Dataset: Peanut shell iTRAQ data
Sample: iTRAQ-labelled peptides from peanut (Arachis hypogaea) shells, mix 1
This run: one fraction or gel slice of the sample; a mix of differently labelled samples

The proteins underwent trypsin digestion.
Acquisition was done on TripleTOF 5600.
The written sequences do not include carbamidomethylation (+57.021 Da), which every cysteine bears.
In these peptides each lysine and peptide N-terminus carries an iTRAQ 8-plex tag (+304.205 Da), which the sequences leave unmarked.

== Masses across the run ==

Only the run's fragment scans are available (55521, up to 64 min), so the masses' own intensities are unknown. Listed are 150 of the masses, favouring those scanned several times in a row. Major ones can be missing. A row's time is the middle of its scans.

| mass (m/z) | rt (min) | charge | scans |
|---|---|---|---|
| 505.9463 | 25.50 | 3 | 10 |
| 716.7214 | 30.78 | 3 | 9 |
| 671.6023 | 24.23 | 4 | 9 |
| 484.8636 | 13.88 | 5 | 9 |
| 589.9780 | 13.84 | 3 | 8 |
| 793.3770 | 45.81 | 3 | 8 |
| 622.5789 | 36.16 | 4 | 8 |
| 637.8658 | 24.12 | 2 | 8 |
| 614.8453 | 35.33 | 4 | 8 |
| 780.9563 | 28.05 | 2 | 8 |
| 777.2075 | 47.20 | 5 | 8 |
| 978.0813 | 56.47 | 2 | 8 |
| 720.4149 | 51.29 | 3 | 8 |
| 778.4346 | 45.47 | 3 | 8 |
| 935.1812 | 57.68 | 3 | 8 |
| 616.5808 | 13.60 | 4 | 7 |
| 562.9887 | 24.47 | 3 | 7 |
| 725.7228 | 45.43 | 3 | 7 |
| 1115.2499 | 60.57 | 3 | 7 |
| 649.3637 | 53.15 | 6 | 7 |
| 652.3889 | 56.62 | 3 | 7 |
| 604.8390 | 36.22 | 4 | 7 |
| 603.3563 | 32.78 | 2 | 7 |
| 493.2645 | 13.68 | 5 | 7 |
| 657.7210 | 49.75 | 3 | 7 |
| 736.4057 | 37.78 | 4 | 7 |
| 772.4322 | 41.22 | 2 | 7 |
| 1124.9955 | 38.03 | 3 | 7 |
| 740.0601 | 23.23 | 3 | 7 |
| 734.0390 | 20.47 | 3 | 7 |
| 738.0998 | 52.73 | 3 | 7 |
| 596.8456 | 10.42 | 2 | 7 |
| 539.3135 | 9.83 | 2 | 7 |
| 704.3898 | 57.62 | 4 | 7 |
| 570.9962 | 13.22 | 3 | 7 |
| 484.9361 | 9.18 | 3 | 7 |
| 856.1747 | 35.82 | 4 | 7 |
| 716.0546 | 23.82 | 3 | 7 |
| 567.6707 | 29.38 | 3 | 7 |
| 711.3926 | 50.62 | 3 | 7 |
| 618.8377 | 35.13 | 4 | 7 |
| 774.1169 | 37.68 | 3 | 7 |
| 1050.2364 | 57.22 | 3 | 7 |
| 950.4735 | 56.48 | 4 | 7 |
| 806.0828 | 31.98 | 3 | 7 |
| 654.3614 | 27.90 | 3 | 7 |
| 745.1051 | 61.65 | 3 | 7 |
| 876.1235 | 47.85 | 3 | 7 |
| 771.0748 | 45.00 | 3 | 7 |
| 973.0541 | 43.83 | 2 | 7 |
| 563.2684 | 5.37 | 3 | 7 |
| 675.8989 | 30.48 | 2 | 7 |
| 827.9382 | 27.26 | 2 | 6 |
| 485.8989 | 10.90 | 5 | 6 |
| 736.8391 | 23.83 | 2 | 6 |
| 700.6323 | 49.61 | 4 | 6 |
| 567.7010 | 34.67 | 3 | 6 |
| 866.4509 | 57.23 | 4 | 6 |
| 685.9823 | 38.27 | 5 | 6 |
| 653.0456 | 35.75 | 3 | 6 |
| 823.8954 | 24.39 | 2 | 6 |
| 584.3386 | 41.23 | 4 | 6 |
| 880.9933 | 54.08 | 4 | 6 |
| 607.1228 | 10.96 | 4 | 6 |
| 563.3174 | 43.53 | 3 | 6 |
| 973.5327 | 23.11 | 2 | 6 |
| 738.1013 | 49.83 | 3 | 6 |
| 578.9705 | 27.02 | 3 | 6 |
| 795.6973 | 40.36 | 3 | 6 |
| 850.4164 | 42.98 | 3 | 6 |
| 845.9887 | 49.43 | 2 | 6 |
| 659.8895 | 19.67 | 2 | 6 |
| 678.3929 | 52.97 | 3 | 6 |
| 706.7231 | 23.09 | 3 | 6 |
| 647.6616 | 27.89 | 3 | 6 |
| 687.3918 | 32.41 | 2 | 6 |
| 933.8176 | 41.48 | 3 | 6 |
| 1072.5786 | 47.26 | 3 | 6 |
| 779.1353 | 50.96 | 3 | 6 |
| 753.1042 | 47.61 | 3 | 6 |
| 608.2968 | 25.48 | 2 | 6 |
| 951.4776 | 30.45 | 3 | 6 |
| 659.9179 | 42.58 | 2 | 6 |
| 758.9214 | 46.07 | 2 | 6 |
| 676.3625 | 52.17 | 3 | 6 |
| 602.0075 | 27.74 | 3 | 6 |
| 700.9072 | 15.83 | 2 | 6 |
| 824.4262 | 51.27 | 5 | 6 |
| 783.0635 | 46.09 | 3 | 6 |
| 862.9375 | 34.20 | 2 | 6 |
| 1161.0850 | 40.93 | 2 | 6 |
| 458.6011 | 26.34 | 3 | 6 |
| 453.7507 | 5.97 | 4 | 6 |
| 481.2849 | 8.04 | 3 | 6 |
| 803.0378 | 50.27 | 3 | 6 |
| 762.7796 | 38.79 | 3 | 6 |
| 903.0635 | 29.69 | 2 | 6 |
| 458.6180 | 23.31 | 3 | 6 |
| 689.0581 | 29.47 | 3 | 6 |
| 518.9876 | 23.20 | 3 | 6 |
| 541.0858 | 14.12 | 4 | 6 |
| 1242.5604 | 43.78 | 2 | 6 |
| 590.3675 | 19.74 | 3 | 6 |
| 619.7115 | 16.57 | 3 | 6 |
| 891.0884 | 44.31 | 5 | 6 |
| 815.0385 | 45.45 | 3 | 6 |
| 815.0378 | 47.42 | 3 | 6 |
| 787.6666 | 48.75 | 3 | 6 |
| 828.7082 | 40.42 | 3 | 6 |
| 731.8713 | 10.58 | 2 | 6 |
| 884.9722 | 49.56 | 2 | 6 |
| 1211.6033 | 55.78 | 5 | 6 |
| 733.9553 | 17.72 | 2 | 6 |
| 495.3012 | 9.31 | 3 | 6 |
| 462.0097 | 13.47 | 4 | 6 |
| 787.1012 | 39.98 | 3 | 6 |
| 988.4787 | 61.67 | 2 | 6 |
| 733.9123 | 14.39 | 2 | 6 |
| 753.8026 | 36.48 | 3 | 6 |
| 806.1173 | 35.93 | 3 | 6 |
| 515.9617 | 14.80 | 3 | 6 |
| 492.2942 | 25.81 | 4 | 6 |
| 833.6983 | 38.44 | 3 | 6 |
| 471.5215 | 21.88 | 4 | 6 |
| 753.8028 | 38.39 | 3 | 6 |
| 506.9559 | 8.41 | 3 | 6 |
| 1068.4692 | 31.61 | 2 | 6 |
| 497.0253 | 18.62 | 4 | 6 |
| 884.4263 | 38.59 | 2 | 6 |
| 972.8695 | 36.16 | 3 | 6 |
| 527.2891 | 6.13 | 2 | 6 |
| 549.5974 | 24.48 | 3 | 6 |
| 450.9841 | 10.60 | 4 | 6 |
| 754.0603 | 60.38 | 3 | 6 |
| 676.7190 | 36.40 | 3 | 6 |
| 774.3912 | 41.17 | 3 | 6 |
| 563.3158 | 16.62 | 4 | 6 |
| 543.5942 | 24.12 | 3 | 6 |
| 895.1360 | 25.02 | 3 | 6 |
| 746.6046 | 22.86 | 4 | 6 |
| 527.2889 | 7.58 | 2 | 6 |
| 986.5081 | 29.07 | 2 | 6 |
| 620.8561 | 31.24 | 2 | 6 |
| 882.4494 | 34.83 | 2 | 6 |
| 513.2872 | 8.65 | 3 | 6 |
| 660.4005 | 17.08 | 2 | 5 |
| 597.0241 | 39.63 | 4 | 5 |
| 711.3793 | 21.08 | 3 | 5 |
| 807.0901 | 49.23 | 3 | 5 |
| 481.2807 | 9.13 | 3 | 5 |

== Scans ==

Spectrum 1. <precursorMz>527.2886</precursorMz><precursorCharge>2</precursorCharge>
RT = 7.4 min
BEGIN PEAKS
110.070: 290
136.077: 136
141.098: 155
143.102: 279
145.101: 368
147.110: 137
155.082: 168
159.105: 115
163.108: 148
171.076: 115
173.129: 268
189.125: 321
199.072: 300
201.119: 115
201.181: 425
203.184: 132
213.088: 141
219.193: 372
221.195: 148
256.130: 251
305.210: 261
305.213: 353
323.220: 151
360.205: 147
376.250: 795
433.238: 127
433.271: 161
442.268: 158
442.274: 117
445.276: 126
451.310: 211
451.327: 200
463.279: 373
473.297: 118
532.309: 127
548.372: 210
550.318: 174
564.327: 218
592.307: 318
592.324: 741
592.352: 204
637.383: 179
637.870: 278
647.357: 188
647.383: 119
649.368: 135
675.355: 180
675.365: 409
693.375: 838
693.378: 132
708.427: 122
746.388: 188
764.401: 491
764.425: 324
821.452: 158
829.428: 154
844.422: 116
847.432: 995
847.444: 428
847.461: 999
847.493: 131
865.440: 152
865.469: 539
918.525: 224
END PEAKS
Peptide call: ASETATVA, 0.99
Fragment matches: 189.125 [y2]; 376.250 [b1]; 463.279 [b2]; 592.324 [b3]; 693.375 [b4]; 764.401 [b5]; 865.469 [b6]; 445.276 [b2-18]; 675.365 [b4-18]; 746.388 [b5-18]; 847.444 [b6-18]; 564.327 [a3]; 305.213 [tag ion]

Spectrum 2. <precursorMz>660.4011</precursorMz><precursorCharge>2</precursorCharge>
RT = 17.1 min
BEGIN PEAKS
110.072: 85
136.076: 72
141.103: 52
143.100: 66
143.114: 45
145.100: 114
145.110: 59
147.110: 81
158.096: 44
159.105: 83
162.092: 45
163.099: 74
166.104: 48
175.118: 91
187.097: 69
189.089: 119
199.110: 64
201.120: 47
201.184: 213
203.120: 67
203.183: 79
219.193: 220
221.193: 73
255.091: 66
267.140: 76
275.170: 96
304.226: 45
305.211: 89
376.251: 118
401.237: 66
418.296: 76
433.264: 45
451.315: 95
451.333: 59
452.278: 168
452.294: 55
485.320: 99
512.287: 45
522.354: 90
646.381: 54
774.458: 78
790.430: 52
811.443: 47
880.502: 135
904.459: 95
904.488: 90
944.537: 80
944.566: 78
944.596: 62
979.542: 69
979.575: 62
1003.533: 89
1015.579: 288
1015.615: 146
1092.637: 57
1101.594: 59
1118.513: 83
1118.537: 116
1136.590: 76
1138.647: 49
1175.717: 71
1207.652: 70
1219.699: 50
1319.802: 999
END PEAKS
Peptide call: AGIVTSLQAR, 0.90
Fragment matches: 175.118 [y1]; 774.458 [y7]; 944.566 [y9]; 376.251 [b1]; 433.264 [b2]; 1319.802 [precursor]; 305.211 [tag ion]

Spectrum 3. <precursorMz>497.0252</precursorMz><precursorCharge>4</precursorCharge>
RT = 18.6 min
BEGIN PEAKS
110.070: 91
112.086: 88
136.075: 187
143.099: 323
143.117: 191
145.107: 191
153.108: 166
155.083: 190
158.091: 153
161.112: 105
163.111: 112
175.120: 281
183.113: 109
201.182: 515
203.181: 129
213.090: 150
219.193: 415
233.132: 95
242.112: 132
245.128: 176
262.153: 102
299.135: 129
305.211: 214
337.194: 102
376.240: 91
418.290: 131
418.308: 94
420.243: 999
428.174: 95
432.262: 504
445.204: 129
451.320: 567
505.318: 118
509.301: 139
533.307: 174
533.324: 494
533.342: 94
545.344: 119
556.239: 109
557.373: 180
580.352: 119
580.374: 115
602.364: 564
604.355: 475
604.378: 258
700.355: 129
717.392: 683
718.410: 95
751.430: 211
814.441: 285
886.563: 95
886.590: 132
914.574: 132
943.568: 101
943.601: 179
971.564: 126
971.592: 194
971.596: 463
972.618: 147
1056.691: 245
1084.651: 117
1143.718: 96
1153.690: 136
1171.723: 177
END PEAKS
Peptide call: DLAFPGSGEQVEK, 0.99
Fragment matches: 451.320 [y1]; 580.352 [y2]; 420.243 [b1]; 533.324 [b2]; 604.355 [b3]; 751.430 [b4]; 242.112 [int. PGS]; 299.135 [int. PGSG]; 556.239 [int. PGSGEQ]; 305.211 [tag ion]

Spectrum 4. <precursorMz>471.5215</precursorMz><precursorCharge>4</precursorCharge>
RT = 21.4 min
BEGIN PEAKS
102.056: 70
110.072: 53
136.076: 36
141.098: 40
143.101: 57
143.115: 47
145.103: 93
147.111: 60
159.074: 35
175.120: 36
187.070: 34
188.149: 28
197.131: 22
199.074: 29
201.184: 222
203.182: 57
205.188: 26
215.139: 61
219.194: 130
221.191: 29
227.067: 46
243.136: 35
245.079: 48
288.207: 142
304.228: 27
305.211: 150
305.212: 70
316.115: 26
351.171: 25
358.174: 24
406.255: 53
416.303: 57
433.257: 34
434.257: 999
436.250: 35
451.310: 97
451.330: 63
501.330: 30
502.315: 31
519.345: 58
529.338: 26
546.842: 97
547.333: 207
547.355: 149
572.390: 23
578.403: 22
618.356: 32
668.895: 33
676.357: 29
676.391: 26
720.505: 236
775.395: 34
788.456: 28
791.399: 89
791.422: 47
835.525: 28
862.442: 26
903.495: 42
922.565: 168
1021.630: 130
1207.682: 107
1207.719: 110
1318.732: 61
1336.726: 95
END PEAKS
Peptide call: EIEDAVSDLRK, 0.99
Fragment matches: 451.310 [y1]; 720.505 [y3]; 835.525 [y4]; 922.565 [y5]; 1021.630 [y6]; 546.842 [y7(2+)]; 1207.682 [y8]; 1336.726 [y9]; 434.257 [b1]; 547.333 [b2]; 676.391 [b3]; 791.399 [b4]; 862.442 [b5]; 502.315 [y6-18(2+)]; 1318.732 [y9-18]; 529.338 [b2-18]; 406.255 [a1]; 519.345 [a2]; 159.074 [int. DA-28]; 187.070 [int. DA]; 316.115 [int. EDA]; 102.056 [Imm-E]; 305.212 [tag ion]

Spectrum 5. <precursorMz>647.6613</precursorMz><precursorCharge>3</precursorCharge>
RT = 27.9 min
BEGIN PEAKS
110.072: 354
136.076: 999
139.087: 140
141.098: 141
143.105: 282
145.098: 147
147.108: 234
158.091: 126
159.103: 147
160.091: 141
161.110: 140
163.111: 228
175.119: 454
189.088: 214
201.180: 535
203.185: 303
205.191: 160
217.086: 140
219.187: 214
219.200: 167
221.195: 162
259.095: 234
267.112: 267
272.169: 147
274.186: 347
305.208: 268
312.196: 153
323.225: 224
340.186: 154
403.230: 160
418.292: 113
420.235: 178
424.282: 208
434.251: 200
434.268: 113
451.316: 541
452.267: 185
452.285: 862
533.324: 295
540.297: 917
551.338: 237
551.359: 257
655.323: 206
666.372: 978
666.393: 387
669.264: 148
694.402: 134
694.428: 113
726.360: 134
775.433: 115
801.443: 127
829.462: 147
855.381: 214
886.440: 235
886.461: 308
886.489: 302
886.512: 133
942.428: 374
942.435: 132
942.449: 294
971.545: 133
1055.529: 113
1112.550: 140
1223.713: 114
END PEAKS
Peptide call: FVDYGLSEADHEVR, 0.99
Fragment matches: 175.119 [y1]; 274.186 [y2]; 403.230 [y3]; 540.297 [y4]; 655.323 [y5]; 726.360 [y6]; 855.381 [y7]; 942.428 [y8]; 1055.529 [y9]; 1112.550 [y10]; 452.285 [b1]; 551.359 [b2]; 666.372 [b3]; 886.461 [b5]; 158.091 [y1-17]; 424.282 [a1]; 267.112 [int. HE]; 110.072 [Imm-H]; 136.076 [Imm-Y]

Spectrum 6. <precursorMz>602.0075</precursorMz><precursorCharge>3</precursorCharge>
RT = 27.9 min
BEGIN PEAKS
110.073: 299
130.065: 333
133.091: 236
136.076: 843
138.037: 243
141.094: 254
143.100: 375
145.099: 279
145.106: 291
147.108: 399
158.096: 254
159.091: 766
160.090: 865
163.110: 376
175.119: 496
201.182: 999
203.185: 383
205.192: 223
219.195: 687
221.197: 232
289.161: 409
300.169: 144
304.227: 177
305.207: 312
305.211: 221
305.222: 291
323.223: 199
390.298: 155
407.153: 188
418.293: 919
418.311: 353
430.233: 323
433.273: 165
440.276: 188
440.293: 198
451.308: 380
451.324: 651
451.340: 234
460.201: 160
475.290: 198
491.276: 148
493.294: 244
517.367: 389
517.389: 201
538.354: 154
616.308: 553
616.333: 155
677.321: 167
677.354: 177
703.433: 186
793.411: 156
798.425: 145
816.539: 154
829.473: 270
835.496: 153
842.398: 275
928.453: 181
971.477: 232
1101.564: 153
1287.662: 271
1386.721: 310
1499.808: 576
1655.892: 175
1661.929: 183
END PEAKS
Peptide call: LVWLESRPTEGGR, 0.99
Fragment matches: 175.119 [y1]; 289.161 [y3]; 616.308 [y6]; 1101.564 [y10]; 1287.662 [y11]; 1386.721 [y12]; 418.293 [b1]; 517.367 [b2]; 703.433 [b3]; 816.539 [b4]; 842.398 [y8-17]; 390.298 [a1]; 159.091 [Imm-W]; 305.211 [tag ion]

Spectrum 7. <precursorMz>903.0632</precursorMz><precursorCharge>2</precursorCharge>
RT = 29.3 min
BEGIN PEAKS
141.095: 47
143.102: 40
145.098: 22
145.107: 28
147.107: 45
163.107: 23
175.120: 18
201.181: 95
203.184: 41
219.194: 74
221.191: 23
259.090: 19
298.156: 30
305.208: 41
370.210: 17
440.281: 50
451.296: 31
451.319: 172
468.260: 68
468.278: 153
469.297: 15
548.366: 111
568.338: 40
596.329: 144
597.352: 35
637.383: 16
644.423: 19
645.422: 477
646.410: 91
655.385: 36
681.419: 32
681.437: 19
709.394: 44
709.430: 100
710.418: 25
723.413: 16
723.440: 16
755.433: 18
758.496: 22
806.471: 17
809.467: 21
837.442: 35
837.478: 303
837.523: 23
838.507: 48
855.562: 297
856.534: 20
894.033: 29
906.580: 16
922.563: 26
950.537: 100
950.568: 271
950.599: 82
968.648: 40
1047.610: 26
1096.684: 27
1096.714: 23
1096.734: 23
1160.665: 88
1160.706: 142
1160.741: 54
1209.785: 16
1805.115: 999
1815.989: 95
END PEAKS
Peptide call: YQIQIPLPPK, 0.99
Fragment matches: 451.319 [y1]; 548.366 [y2]; 645.422 [y3]; 758.496 [y4]; 855.562 [y5]; 968.648 [y6]; 1096.714 [y7]; 1209.785 [y8]; 468.278 [b1]; 596.329 [b2]; 709.430 [b3]; 837.478 [b4]; 950.568 [b5]; 1047.610 [b6]; 1160.706 [b7]; 440.281 [a1]; 568.338 [a2]; 681.419 [a3]; 922.563 [a5]; 1805.115 [precursor]; 370.210 [int. QIQ]

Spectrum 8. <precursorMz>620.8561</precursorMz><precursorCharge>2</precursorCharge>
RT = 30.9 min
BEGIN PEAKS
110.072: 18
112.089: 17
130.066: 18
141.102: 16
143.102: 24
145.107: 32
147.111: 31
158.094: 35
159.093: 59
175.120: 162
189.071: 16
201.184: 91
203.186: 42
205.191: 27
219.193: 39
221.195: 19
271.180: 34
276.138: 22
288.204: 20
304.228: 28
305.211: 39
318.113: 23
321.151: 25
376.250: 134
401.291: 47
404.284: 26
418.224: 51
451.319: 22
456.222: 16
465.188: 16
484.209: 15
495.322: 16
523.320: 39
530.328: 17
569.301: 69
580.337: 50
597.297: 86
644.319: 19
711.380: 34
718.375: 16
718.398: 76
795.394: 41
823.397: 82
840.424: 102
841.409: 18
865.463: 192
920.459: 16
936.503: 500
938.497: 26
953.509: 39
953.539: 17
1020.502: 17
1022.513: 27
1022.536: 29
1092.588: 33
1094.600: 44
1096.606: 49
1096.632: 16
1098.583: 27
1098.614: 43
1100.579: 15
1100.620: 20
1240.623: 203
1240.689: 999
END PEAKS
Peptide call: AFGMELLR, 0.99
Fragment matches: 175.120 [y1]; 288.204 [y2]; 401.291 [y3]; 530.328 [y4]; 718.398 [y6]; 865.463 [y7]; 376.250 [b1]; 523.320 [b2]; 580.337 [b3]; 711.380 [b4]; 840.424 [b5]; 953.509 [b6]; 158.094 [y1-17]; 271.180 [y2-17]; 495.322 [a2]; 318.113 [int. GME]; 112.089 [Imm-R-17]

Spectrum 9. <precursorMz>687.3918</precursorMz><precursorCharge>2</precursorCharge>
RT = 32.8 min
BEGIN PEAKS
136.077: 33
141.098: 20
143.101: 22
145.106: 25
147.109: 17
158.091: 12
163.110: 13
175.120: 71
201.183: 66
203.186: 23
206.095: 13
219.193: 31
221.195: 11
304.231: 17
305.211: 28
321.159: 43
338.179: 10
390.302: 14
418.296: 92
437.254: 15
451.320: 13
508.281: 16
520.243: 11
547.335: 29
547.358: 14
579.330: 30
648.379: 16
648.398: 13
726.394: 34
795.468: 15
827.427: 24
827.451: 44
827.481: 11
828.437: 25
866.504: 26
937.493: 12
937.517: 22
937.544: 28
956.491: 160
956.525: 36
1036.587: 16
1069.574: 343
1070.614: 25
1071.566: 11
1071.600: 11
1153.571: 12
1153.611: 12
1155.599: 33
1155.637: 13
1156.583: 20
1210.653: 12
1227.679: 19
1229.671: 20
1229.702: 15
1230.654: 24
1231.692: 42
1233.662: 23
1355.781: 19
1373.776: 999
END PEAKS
Peptide call: LETFAAVYR, 0.99
Fragment matches: 175.120 [y1]; 338.179 [y2]; 437.254 [y3]; 508.281 [y4]; 579.330 [y5]; 726.394 [y6]; 827.451 [y7]; 956.491 [y8]; 418.296 [b1]; 547.335 [b2]; 648.379 [b3]; 795.468 [b4]; 866.504 [b5]; 937.517 [b6]; 1036.587 [b7]; 158.091 [y1-17]; 321.159 [y2-17]; 390.302 [a1]; 1373.776 [precursor]; 136.077 [Imm-Y]; 305.211 [tag ion]

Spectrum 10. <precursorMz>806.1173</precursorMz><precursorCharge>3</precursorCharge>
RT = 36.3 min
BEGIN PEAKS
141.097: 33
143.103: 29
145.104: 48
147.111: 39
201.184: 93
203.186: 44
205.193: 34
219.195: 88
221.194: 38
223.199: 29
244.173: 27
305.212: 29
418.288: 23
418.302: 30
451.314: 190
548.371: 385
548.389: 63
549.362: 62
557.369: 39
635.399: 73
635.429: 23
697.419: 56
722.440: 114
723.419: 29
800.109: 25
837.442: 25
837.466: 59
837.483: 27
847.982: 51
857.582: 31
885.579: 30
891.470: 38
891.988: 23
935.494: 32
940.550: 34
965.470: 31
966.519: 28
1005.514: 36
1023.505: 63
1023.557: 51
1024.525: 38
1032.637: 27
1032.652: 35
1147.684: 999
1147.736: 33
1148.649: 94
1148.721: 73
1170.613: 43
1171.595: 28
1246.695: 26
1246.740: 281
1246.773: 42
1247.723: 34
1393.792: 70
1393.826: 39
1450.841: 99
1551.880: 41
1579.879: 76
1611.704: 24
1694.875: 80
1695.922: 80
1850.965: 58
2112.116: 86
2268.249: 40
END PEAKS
Peptide call: LRPTLFDVFGEDSSPK, 0.99
Fragment matches: 451.314 [y1]; 548.371 [y2]; 635.399 [y3]; 722.440 [y4]; 837.466 [y5]; 966.519 [y6]; 1170.613 [y8]; 418.302 [b1]; 885.579 [b5]; 1032.652 [b6]; 1147.684 [b7]; 1246.740 [b8]; 1393.826 [b9]; 697.419 [b9(2+)]; 1450.841 [b10]; 1579.879 [b11]; 1694.875 [b12]; 891.470 [b13(2+)]; 1005.514 [y7-18]; 557.369 [b2-17]; 1850.965 [b14-18]; 1551.880 [a11]; 800.109 [precursor-18(3+)]; 305.212 [tag ion]

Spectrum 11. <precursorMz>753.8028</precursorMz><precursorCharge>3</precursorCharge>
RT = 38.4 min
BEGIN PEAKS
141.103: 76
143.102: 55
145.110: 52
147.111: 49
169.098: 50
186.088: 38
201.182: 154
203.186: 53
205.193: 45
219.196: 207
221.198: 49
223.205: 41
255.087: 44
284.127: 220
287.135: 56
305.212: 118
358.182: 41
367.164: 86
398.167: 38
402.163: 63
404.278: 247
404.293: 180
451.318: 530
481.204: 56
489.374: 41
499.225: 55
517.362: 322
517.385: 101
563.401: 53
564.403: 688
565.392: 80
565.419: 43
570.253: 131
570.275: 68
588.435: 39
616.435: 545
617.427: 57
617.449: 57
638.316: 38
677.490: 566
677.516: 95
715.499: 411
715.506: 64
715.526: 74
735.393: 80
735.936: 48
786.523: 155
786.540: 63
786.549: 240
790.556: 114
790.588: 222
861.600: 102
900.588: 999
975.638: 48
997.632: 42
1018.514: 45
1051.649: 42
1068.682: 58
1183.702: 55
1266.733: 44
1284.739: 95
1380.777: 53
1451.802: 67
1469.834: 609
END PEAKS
Peptide call: VLVVANPAN(+0.98)TNALILK, 0.95
Fragment matches: 451.318 [y1]; 564.403 [y2]; 677.490 [y3]; 790.556 [y4]; 861.600 [y5]; 975.638 [y6]; 404.278 [b1]; 517.362 [b2]; 616.435 [b3]; 715.499 [b4]; 786.540 [b5]; 900.588 [b6]; 997.632 [b7]; 1068.682 [b8]; 1183.702 [b9]; 1284.739 [b10]; 1469.834 [b12]; 1051.649 [b8-17]; 1266.733 [b10-18]; 1380.777 [b11-18]; 1451.802 [b12-18]; 489.374 [a2]; 588.435 [a3]; 141.103 [int. PA-28]; 169.098 [int. PA]; 186.088 [int. AN]; 287.135 [int. TNA]; 398.167 [int. NPAN(+0.98)]; 402.163 [int. AN(+0.98)TN]; 570.253 [int. PAN(+0.98)TNA]; 305.212 [tag ion]

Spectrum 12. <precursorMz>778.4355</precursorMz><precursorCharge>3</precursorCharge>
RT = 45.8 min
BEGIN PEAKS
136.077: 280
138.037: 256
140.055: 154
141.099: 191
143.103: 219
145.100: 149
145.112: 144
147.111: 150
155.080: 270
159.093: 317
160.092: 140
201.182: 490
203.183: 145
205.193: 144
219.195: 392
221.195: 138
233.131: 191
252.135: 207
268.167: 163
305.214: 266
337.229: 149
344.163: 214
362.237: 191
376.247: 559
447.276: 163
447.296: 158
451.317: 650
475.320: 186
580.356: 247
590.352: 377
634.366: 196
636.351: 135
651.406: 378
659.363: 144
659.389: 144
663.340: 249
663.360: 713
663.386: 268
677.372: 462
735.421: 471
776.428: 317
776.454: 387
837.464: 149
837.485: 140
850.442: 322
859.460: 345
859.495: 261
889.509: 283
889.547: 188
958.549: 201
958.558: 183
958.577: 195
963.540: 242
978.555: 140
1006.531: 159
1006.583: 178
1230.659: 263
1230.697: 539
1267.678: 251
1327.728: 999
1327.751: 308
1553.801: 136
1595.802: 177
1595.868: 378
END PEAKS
Peptide call: AATDPVFPPGIIDVYGIQR, 0.99
Fragment matches: 636.351 [y5]; 735.421 [y6]; 850.442 [y7]; 963.540 [y8]; 1230.697 [y11]; 1327.728 [y12]; 376.247 [b1]; 663.360 [b4]; 859.495 [b6]; 1006.531 [b7]; 978.555 [a7]; 252.135 [int. PPG]; 268.167 [int. PGI]; 136.077 [Imm-Y]; 305.214 [tag ion]

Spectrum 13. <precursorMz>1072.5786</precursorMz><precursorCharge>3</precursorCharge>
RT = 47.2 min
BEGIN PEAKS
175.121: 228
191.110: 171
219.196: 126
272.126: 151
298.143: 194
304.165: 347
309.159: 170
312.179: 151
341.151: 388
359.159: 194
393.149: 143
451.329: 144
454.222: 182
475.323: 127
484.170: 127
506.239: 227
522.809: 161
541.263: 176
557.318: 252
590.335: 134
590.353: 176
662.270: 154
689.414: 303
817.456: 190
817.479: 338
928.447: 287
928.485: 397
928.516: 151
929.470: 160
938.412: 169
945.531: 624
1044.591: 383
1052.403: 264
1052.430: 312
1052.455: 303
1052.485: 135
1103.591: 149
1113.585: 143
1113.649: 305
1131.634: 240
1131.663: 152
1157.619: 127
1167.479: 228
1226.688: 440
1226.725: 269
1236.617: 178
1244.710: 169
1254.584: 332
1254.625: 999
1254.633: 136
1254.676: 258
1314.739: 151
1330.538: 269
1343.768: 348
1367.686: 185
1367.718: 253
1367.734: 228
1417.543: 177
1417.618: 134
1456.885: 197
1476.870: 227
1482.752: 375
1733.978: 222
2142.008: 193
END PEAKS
Peptide call: GIDVQQVSLVINYDLPTQPENYLHR, 0.99
Fragment matches: 175.121 [y1]; 312.179 [y2]; 928.447 [y7]; 1254.625 [y10]; 1367.718 [y11]; 1482.752 [y12]; 475.323 [b2]; 590.353 [b3]; 689.414 [b4]; 817.479 [b5]; 945.531 [b6]; 1044.591 [b7]; 1131.634 [b8]; 1244.710 [b9]; 1343.768 [b10]; 1456.885 [b11]; 1733.978 [b13]; 1236.617 [y10-18]; 928.516 [b6-17]; 1226.688 [b9-18]

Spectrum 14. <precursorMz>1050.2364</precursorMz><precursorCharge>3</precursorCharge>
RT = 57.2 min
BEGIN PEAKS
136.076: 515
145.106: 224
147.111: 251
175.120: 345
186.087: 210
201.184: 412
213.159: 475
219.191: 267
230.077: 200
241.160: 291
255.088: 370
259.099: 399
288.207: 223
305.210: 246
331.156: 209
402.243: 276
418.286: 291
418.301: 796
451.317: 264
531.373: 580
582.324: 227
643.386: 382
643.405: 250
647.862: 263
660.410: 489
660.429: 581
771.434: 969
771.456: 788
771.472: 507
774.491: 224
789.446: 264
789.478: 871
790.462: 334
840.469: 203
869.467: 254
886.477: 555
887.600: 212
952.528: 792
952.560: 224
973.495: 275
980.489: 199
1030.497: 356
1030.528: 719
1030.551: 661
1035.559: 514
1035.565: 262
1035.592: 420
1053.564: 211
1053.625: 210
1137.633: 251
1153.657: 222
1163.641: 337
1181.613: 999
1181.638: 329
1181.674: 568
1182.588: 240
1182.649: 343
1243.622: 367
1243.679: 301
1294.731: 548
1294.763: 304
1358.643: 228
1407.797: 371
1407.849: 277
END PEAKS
Peptide call: LLEEYTQILVVNADNVGSN(+0.98)QLQNIR, 0.85 or LLEEYTQILVVNADNVGSNQ(+0.98)LQNIR, 0.10
Localization is not certain.
Fragment matches for the leading candidate: 175.120 [y1]; 288.207 [y2]; 402.243 [y3]; 643.386 [y5]; 771.456 [y6]; 886.477 [y7]; 973.495 [y8]; 1030.528 [y9]; 1243.622 [y11]; 1358.643 [y12]; 418.301 [b1]; 531.373 [b2]; 660.429 [b3]; 789.478 [b4]; 952.528 [b5]; 1053.564 [b6]; 1181.638 [b7]; 1294.731 [b8]; 1407.797 [b9]; 1035.565 [b6-18]; 1163.641 [b7-18]; 186.087 [int. NA]; 213.159 [int. LV]; 230.077 [int. DN]; 136.076 [Imm-Y]; 1182.649 [b7+i]

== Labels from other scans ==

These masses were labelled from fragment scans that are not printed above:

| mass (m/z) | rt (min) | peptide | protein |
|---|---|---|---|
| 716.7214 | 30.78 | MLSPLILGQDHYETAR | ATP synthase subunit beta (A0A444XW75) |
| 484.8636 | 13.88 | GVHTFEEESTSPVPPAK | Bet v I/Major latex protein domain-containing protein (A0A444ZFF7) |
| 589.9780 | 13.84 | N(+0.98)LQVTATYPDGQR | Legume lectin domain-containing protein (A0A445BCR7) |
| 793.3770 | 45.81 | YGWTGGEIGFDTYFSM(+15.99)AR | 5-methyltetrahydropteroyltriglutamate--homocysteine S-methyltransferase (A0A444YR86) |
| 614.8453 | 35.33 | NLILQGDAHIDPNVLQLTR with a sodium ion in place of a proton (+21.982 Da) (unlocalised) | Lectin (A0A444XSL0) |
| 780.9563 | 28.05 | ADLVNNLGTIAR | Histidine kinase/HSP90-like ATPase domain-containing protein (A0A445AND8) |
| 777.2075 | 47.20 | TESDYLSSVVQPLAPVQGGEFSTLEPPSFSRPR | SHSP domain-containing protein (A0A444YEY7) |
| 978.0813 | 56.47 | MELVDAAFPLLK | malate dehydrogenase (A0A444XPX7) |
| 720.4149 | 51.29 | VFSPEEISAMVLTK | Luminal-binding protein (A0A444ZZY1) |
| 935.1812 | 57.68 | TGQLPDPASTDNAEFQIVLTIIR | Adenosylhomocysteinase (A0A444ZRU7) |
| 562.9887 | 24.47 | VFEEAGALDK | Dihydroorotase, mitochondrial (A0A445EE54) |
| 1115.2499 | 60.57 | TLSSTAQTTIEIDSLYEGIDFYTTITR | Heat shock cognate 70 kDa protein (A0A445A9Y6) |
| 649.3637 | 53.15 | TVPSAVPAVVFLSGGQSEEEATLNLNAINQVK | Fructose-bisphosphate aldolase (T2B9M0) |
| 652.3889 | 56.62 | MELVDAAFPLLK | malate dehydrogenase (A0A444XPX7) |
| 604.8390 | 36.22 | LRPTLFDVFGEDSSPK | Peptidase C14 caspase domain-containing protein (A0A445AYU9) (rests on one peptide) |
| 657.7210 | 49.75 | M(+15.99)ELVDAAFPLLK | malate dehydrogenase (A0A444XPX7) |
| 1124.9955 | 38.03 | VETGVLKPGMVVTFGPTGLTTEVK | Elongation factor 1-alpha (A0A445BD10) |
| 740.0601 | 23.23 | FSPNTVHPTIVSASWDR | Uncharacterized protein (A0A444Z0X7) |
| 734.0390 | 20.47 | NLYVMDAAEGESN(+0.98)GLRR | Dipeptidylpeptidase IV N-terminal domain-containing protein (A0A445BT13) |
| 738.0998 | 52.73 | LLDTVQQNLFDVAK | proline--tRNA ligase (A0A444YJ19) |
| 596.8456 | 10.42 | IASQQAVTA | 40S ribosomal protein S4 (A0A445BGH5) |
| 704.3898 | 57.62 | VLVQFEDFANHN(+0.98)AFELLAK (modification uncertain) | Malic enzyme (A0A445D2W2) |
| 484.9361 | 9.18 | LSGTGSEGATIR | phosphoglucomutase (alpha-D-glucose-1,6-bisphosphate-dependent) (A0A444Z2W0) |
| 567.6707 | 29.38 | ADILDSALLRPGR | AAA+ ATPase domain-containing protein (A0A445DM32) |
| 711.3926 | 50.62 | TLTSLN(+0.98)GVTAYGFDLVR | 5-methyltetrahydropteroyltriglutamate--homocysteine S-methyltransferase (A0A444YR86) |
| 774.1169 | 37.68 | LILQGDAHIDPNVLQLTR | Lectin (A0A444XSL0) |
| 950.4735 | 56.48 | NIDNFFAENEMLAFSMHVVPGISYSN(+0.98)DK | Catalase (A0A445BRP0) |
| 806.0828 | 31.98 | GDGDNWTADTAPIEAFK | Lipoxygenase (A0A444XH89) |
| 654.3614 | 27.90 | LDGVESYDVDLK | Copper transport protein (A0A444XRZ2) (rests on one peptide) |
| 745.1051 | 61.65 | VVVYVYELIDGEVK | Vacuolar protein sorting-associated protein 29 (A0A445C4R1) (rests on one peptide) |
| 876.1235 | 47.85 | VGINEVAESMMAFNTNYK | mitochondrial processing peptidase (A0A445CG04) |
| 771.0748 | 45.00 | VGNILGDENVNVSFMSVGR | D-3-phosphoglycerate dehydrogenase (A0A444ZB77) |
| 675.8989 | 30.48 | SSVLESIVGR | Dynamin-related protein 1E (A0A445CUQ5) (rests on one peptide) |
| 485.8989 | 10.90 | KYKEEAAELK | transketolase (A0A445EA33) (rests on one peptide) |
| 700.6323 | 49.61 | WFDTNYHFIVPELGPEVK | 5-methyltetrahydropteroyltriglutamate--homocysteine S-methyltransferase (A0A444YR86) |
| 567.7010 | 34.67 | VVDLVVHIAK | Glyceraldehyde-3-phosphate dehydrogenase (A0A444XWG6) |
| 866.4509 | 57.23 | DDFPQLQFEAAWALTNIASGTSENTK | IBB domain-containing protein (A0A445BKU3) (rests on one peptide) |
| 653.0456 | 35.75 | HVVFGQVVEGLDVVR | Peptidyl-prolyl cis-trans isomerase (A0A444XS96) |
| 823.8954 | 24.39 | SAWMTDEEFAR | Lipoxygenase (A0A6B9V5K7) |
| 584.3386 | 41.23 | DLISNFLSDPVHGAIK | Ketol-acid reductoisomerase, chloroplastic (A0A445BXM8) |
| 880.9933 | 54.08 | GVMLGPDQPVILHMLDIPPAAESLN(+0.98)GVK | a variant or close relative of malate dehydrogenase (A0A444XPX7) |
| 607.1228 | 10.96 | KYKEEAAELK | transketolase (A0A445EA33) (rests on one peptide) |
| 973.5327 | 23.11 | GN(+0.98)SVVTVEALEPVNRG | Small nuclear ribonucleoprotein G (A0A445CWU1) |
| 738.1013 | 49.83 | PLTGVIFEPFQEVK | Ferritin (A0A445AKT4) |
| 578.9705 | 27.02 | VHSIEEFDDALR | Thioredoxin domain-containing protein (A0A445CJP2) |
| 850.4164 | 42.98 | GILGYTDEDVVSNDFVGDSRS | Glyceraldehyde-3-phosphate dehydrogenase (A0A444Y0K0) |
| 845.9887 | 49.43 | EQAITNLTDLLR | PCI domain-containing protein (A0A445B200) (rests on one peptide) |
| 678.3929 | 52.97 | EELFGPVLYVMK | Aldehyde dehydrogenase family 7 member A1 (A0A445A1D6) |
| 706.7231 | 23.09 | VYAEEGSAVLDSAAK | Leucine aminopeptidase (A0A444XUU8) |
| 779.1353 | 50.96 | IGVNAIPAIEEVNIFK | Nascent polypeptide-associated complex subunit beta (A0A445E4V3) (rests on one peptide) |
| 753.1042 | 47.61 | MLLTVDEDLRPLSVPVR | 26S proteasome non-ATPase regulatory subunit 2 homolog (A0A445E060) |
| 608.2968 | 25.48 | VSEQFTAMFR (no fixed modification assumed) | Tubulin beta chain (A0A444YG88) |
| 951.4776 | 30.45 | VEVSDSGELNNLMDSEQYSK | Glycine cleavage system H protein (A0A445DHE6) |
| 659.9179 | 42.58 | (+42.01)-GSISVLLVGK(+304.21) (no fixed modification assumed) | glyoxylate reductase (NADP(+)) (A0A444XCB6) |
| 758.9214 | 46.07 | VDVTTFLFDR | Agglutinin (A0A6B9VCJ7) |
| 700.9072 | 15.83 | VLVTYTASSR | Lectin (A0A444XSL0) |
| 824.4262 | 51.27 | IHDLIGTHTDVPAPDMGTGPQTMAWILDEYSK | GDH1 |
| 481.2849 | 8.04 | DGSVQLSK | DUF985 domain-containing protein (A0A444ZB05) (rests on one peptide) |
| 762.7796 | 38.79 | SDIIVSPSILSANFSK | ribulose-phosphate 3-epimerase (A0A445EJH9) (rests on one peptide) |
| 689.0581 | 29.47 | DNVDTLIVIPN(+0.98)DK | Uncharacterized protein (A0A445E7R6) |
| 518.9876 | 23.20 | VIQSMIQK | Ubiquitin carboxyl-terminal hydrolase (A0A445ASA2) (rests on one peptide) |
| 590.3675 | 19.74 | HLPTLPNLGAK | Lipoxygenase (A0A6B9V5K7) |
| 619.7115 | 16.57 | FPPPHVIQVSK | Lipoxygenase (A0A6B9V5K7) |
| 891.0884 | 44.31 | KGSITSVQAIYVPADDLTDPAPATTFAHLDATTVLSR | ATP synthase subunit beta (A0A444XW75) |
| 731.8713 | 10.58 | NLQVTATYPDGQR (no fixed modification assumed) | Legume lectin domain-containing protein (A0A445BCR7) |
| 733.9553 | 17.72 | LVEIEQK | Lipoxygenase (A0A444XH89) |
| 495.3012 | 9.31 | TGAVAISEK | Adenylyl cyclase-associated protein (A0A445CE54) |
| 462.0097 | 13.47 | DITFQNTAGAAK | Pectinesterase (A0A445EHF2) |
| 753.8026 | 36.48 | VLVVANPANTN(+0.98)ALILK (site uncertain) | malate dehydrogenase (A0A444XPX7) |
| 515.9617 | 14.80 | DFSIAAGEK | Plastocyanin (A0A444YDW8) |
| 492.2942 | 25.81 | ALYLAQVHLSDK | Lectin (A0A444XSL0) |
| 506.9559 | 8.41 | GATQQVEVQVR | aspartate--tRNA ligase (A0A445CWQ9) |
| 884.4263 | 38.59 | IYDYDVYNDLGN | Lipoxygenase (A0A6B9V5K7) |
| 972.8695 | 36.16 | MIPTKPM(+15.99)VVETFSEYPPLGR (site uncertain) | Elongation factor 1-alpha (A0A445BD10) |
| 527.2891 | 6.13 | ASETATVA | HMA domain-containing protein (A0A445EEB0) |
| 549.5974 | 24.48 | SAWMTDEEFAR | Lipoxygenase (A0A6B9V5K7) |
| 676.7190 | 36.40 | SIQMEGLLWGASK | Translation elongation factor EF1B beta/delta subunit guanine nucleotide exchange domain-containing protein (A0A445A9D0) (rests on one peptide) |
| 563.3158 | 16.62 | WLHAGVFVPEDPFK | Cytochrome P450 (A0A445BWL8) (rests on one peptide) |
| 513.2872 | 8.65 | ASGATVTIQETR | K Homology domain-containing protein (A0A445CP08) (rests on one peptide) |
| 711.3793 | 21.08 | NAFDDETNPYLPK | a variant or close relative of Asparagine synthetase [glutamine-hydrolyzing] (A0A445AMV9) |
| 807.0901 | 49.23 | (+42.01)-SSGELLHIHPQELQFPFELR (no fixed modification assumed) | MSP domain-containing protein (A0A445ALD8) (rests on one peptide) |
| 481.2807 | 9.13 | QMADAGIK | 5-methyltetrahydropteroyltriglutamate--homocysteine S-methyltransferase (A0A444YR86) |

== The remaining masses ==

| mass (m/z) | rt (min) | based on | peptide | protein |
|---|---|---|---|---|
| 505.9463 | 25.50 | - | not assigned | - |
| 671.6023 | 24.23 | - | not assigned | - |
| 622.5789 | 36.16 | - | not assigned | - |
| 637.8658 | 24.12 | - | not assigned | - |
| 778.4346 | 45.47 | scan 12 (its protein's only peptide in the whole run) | AATDPVFPPGIIDVYGIQR | NAD(P)-binding domain-containing protein (A0A444X673) (rests on one peptide) |
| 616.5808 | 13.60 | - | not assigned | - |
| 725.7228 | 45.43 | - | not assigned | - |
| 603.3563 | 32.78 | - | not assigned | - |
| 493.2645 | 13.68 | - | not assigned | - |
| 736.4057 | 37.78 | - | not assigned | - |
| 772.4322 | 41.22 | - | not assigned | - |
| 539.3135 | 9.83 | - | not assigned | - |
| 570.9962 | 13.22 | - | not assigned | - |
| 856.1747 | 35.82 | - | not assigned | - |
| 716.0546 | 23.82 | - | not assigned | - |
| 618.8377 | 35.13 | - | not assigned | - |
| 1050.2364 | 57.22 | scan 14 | LLEEYTQILVVNADNVGSN(+0.98)QLQNIR (site uncertain) | 60S acidic ribosomal protein P0 (A0A444YD77) |
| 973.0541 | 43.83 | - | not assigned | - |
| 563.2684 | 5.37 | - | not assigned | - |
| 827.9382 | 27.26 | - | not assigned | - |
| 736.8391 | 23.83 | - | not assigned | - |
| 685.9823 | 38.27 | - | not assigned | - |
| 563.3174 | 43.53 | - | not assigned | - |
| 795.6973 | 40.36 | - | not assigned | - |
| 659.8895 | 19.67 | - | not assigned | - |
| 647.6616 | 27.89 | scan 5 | FVDYGLSEADHEVR | Serine hydroxymethyltransferase (A0A445BCA2) |
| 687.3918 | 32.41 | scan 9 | LETFAAVYR | a variant or close relative of 40S ribosomal protein S7 (A0A445A2S0) |
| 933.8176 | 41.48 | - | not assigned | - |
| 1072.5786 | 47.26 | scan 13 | GIDVQQVSLVINYDLPTQPENYLHR | RNA helicase (A0A445CFQ1) |
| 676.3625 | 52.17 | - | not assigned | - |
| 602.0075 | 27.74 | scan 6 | LVWLESRPTEGGR | Peptidase S9 prolyl oligopeptidase catalytic domain-containing protein (A0A445AP73) |
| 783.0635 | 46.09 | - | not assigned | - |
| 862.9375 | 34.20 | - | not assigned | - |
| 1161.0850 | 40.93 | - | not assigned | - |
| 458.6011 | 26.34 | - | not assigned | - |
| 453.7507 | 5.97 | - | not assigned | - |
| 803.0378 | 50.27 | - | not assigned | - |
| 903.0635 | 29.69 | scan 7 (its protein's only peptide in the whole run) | YQIQIPLPPK | AAA+ ATPase domain-containing protein (A0A444YLN0) (rests on one peptide) |
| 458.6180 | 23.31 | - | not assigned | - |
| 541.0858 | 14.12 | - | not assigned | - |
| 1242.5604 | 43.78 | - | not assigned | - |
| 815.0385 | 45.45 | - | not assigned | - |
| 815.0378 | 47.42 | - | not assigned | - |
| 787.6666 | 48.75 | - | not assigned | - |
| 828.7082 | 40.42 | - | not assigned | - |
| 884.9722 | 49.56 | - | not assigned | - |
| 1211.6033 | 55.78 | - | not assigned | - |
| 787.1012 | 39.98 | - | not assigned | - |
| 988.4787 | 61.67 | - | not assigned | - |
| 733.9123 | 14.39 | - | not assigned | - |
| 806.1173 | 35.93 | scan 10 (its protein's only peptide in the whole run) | LRPTLFDVFGEDSSPK | Peptidase C14 caspase domain-containing protein (A0A445AYU9) (rests on one peptide) |
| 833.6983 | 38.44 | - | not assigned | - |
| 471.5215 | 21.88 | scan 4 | EIEDAVSDLRK | a variant or close relative of Heat shock 70 kDa protein, mitochondrial (A0A445BAR6) |
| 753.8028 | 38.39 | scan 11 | VLVVANPAN(+0.98)TNALILK | malate dehydrogenase (A0A444XPX7) |
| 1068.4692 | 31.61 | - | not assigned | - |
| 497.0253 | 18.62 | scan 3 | DLAFPGSGEQVEK | Allergen Ara h 1, clone P17 (P43237) |
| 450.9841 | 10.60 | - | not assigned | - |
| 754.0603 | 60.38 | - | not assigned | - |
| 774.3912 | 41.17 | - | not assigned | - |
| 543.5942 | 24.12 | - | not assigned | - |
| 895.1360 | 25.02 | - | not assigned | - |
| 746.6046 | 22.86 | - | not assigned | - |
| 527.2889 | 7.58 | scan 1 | ASETATVA | HMA domain-containing protein (A0A445EEB0) |
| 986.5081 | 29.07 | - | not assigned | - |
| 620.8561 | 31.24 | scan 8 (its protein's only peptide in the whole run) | AFGMELLR | lactoylglutathione lyase (A0A445DY22) (rests on one peptide) |
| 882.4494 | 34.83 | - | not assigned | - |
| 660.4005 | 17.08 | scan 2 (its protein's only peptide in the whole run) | AGIVTSLQAR | DNA replication licensing factor MCM2 (A0A445EM19) (rests on one peptide) |
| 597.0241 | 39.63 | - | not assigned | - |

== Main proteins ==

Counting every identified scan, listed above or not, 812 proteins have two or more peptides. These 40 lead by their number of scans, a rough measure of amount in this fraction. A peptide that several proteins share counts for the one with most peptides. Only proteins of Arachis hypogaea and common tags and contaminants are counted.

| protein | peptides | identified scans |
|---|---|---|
| Lectin (Ahy_B09g098987, A0A444XSL0) | 18 | 319 |
| Polyubiquitin (Ahy_A03g015035, A0A445A4C5) | 3 | 159 |
| Fructose-bisphosphate aldolase (Ahy_A07g032979, T2B9M0) | 7 | 126 |
| Lipoxygenase (DS421_19g647410, A0A6B9V5K7) | 17 | 117 |
| Alpha-methyl-mannoside-specific lectin (Q70DJ5) | 12 | 101 |
| Elongation factor 1-alpha (Ahy_A09g041498, A0A445BD10) | 9 | 96 |
| ATP synthase subunit beta (Ahy_B09g099922, A0A444XW75) | 15 | 95 |
| 5-methyltetrahydropteroyltriglutamate--homocysteine S-methyltransferase (Ahy_B06g084100, A0A444YR86) | 12 | 72 |
| Aconitate hydratase (Ahy_A03g015651, A0A445E1C3) | 18 | 71 |
| Arachin 6 (A1DZF0) | 23 | 69 |
| Catalase (Ahy_A08g037744, A0A445BRP0) | 16 | 68 |
| Cupin type-1 domain-containing protein (Ahy_A03g010686, A0A445DN63) | 9 | 65 |
| Lipoxygenase (Ahy_B09g095845, A0A444XH89) | 19 | 63 |
| Chaperonin CPN60-2 (Ahy_B09g098393, A0A444XRR8) | 11 | 58 |
| Superoxide dismutase (Ahy_B10g104164, A0A444X4W6) | 4 | 57 |
| malate dehydrogenase (Ahy_B09g097821, A0A444XPX7) | 5 | 52 |
| Enoyl reductase (ER) domain-containing protein (Ahy_A03g012282, A0A445DSZ0) | 2 | 49 |
| Protein disulfide-isomerase (Ahy_A07g033739, A0A445C9Y8) | 11 | 48 |
| Heat shock cognate 70 kDa protein (Ahy_B03g068396, A0A445A9Y6) | 7 | 48 |
| Legume lectin domain-containing protein (Ahy_A07g036498, A0A445CGD5) | 3 | 47 |
| phosphopyruvate hydratase (Ahy_B06g082926, A0A444YP26) | 12 | 45 |
| Heat shock 70 kDa protein, mitochondrial (Ahy_A10g050887, A0A445BAR6) | 6 | 44 |
| Legume lectin domain-containing protein (Ahy_A09g041438, A0A445BCR7) | 6 | 44 |
| Elongation factor 1-gamma (Ahy_B08g089274, A0A444XX41) | 3 | 43 |
| Malic enzyme (Ahy_A05g023259, A0A445D2W2) | 11 | 40 |
| 40S ribosomal protein S4 (Ahy_A09g042673, A0A445BGH5) | 5 | 40 |
| Peptidase A1 domain-containing protein (Ahy_A07g033407, A0A445C9G1) | 4 | 40 |
| Pyruvate kinase (Ahy_A05g023588, A0A445D3V5) | 6 | 37 |
| Ketol-acid reductoisomerase, chloroplastic (Ahy_A08g039902, A0A445BXM8) | 8 | 36 |
| ATP synthase subunit beta, chloroplastic (atpB, A0A191UJ49) | 7 | 35 |
| Uncharacterized protein (Ahy_B03g064011, A0A444ZYG1) | 4 | 35 |
| Phosphoglycerate kinase (Ahy_B08g090732, A0A444Y0J8) | 8 | 34 |
| RNA helicase (Ahy_A07g036260, A0A445CFQ1) | 7 | 34 |
| Luminal-binding protein (Ahy_B03g064609, A0A444ZZY1) | 9 | 33 |
| Tyrosinase copper-binding domain-containing protein (Ahy_B03g063269, A0A444ZWU6) | 8 | 32 |
| Allergen Ara h 1, clone P17 (P43237) | 7 | 32 |
| Peptidyl-prolyl cis-trans isomerase (Ahy_B09g098848, A0A444XS96) | 6 | 32 |
| Bet v I/Major latex protein domain-containing protein (Ahy_B04g070188, A0A444ZFF7) | 4 | 32 |
| WIT1/2 N-terminal helical bundle domain-containing protein (Ahy_A03g016214, A0A445E2K3) | 11 | 31 |
| Tyrosinase copper-binding domain-containing protein (Ahy_A03g010959, A0A445DP80) | 6 | 30 |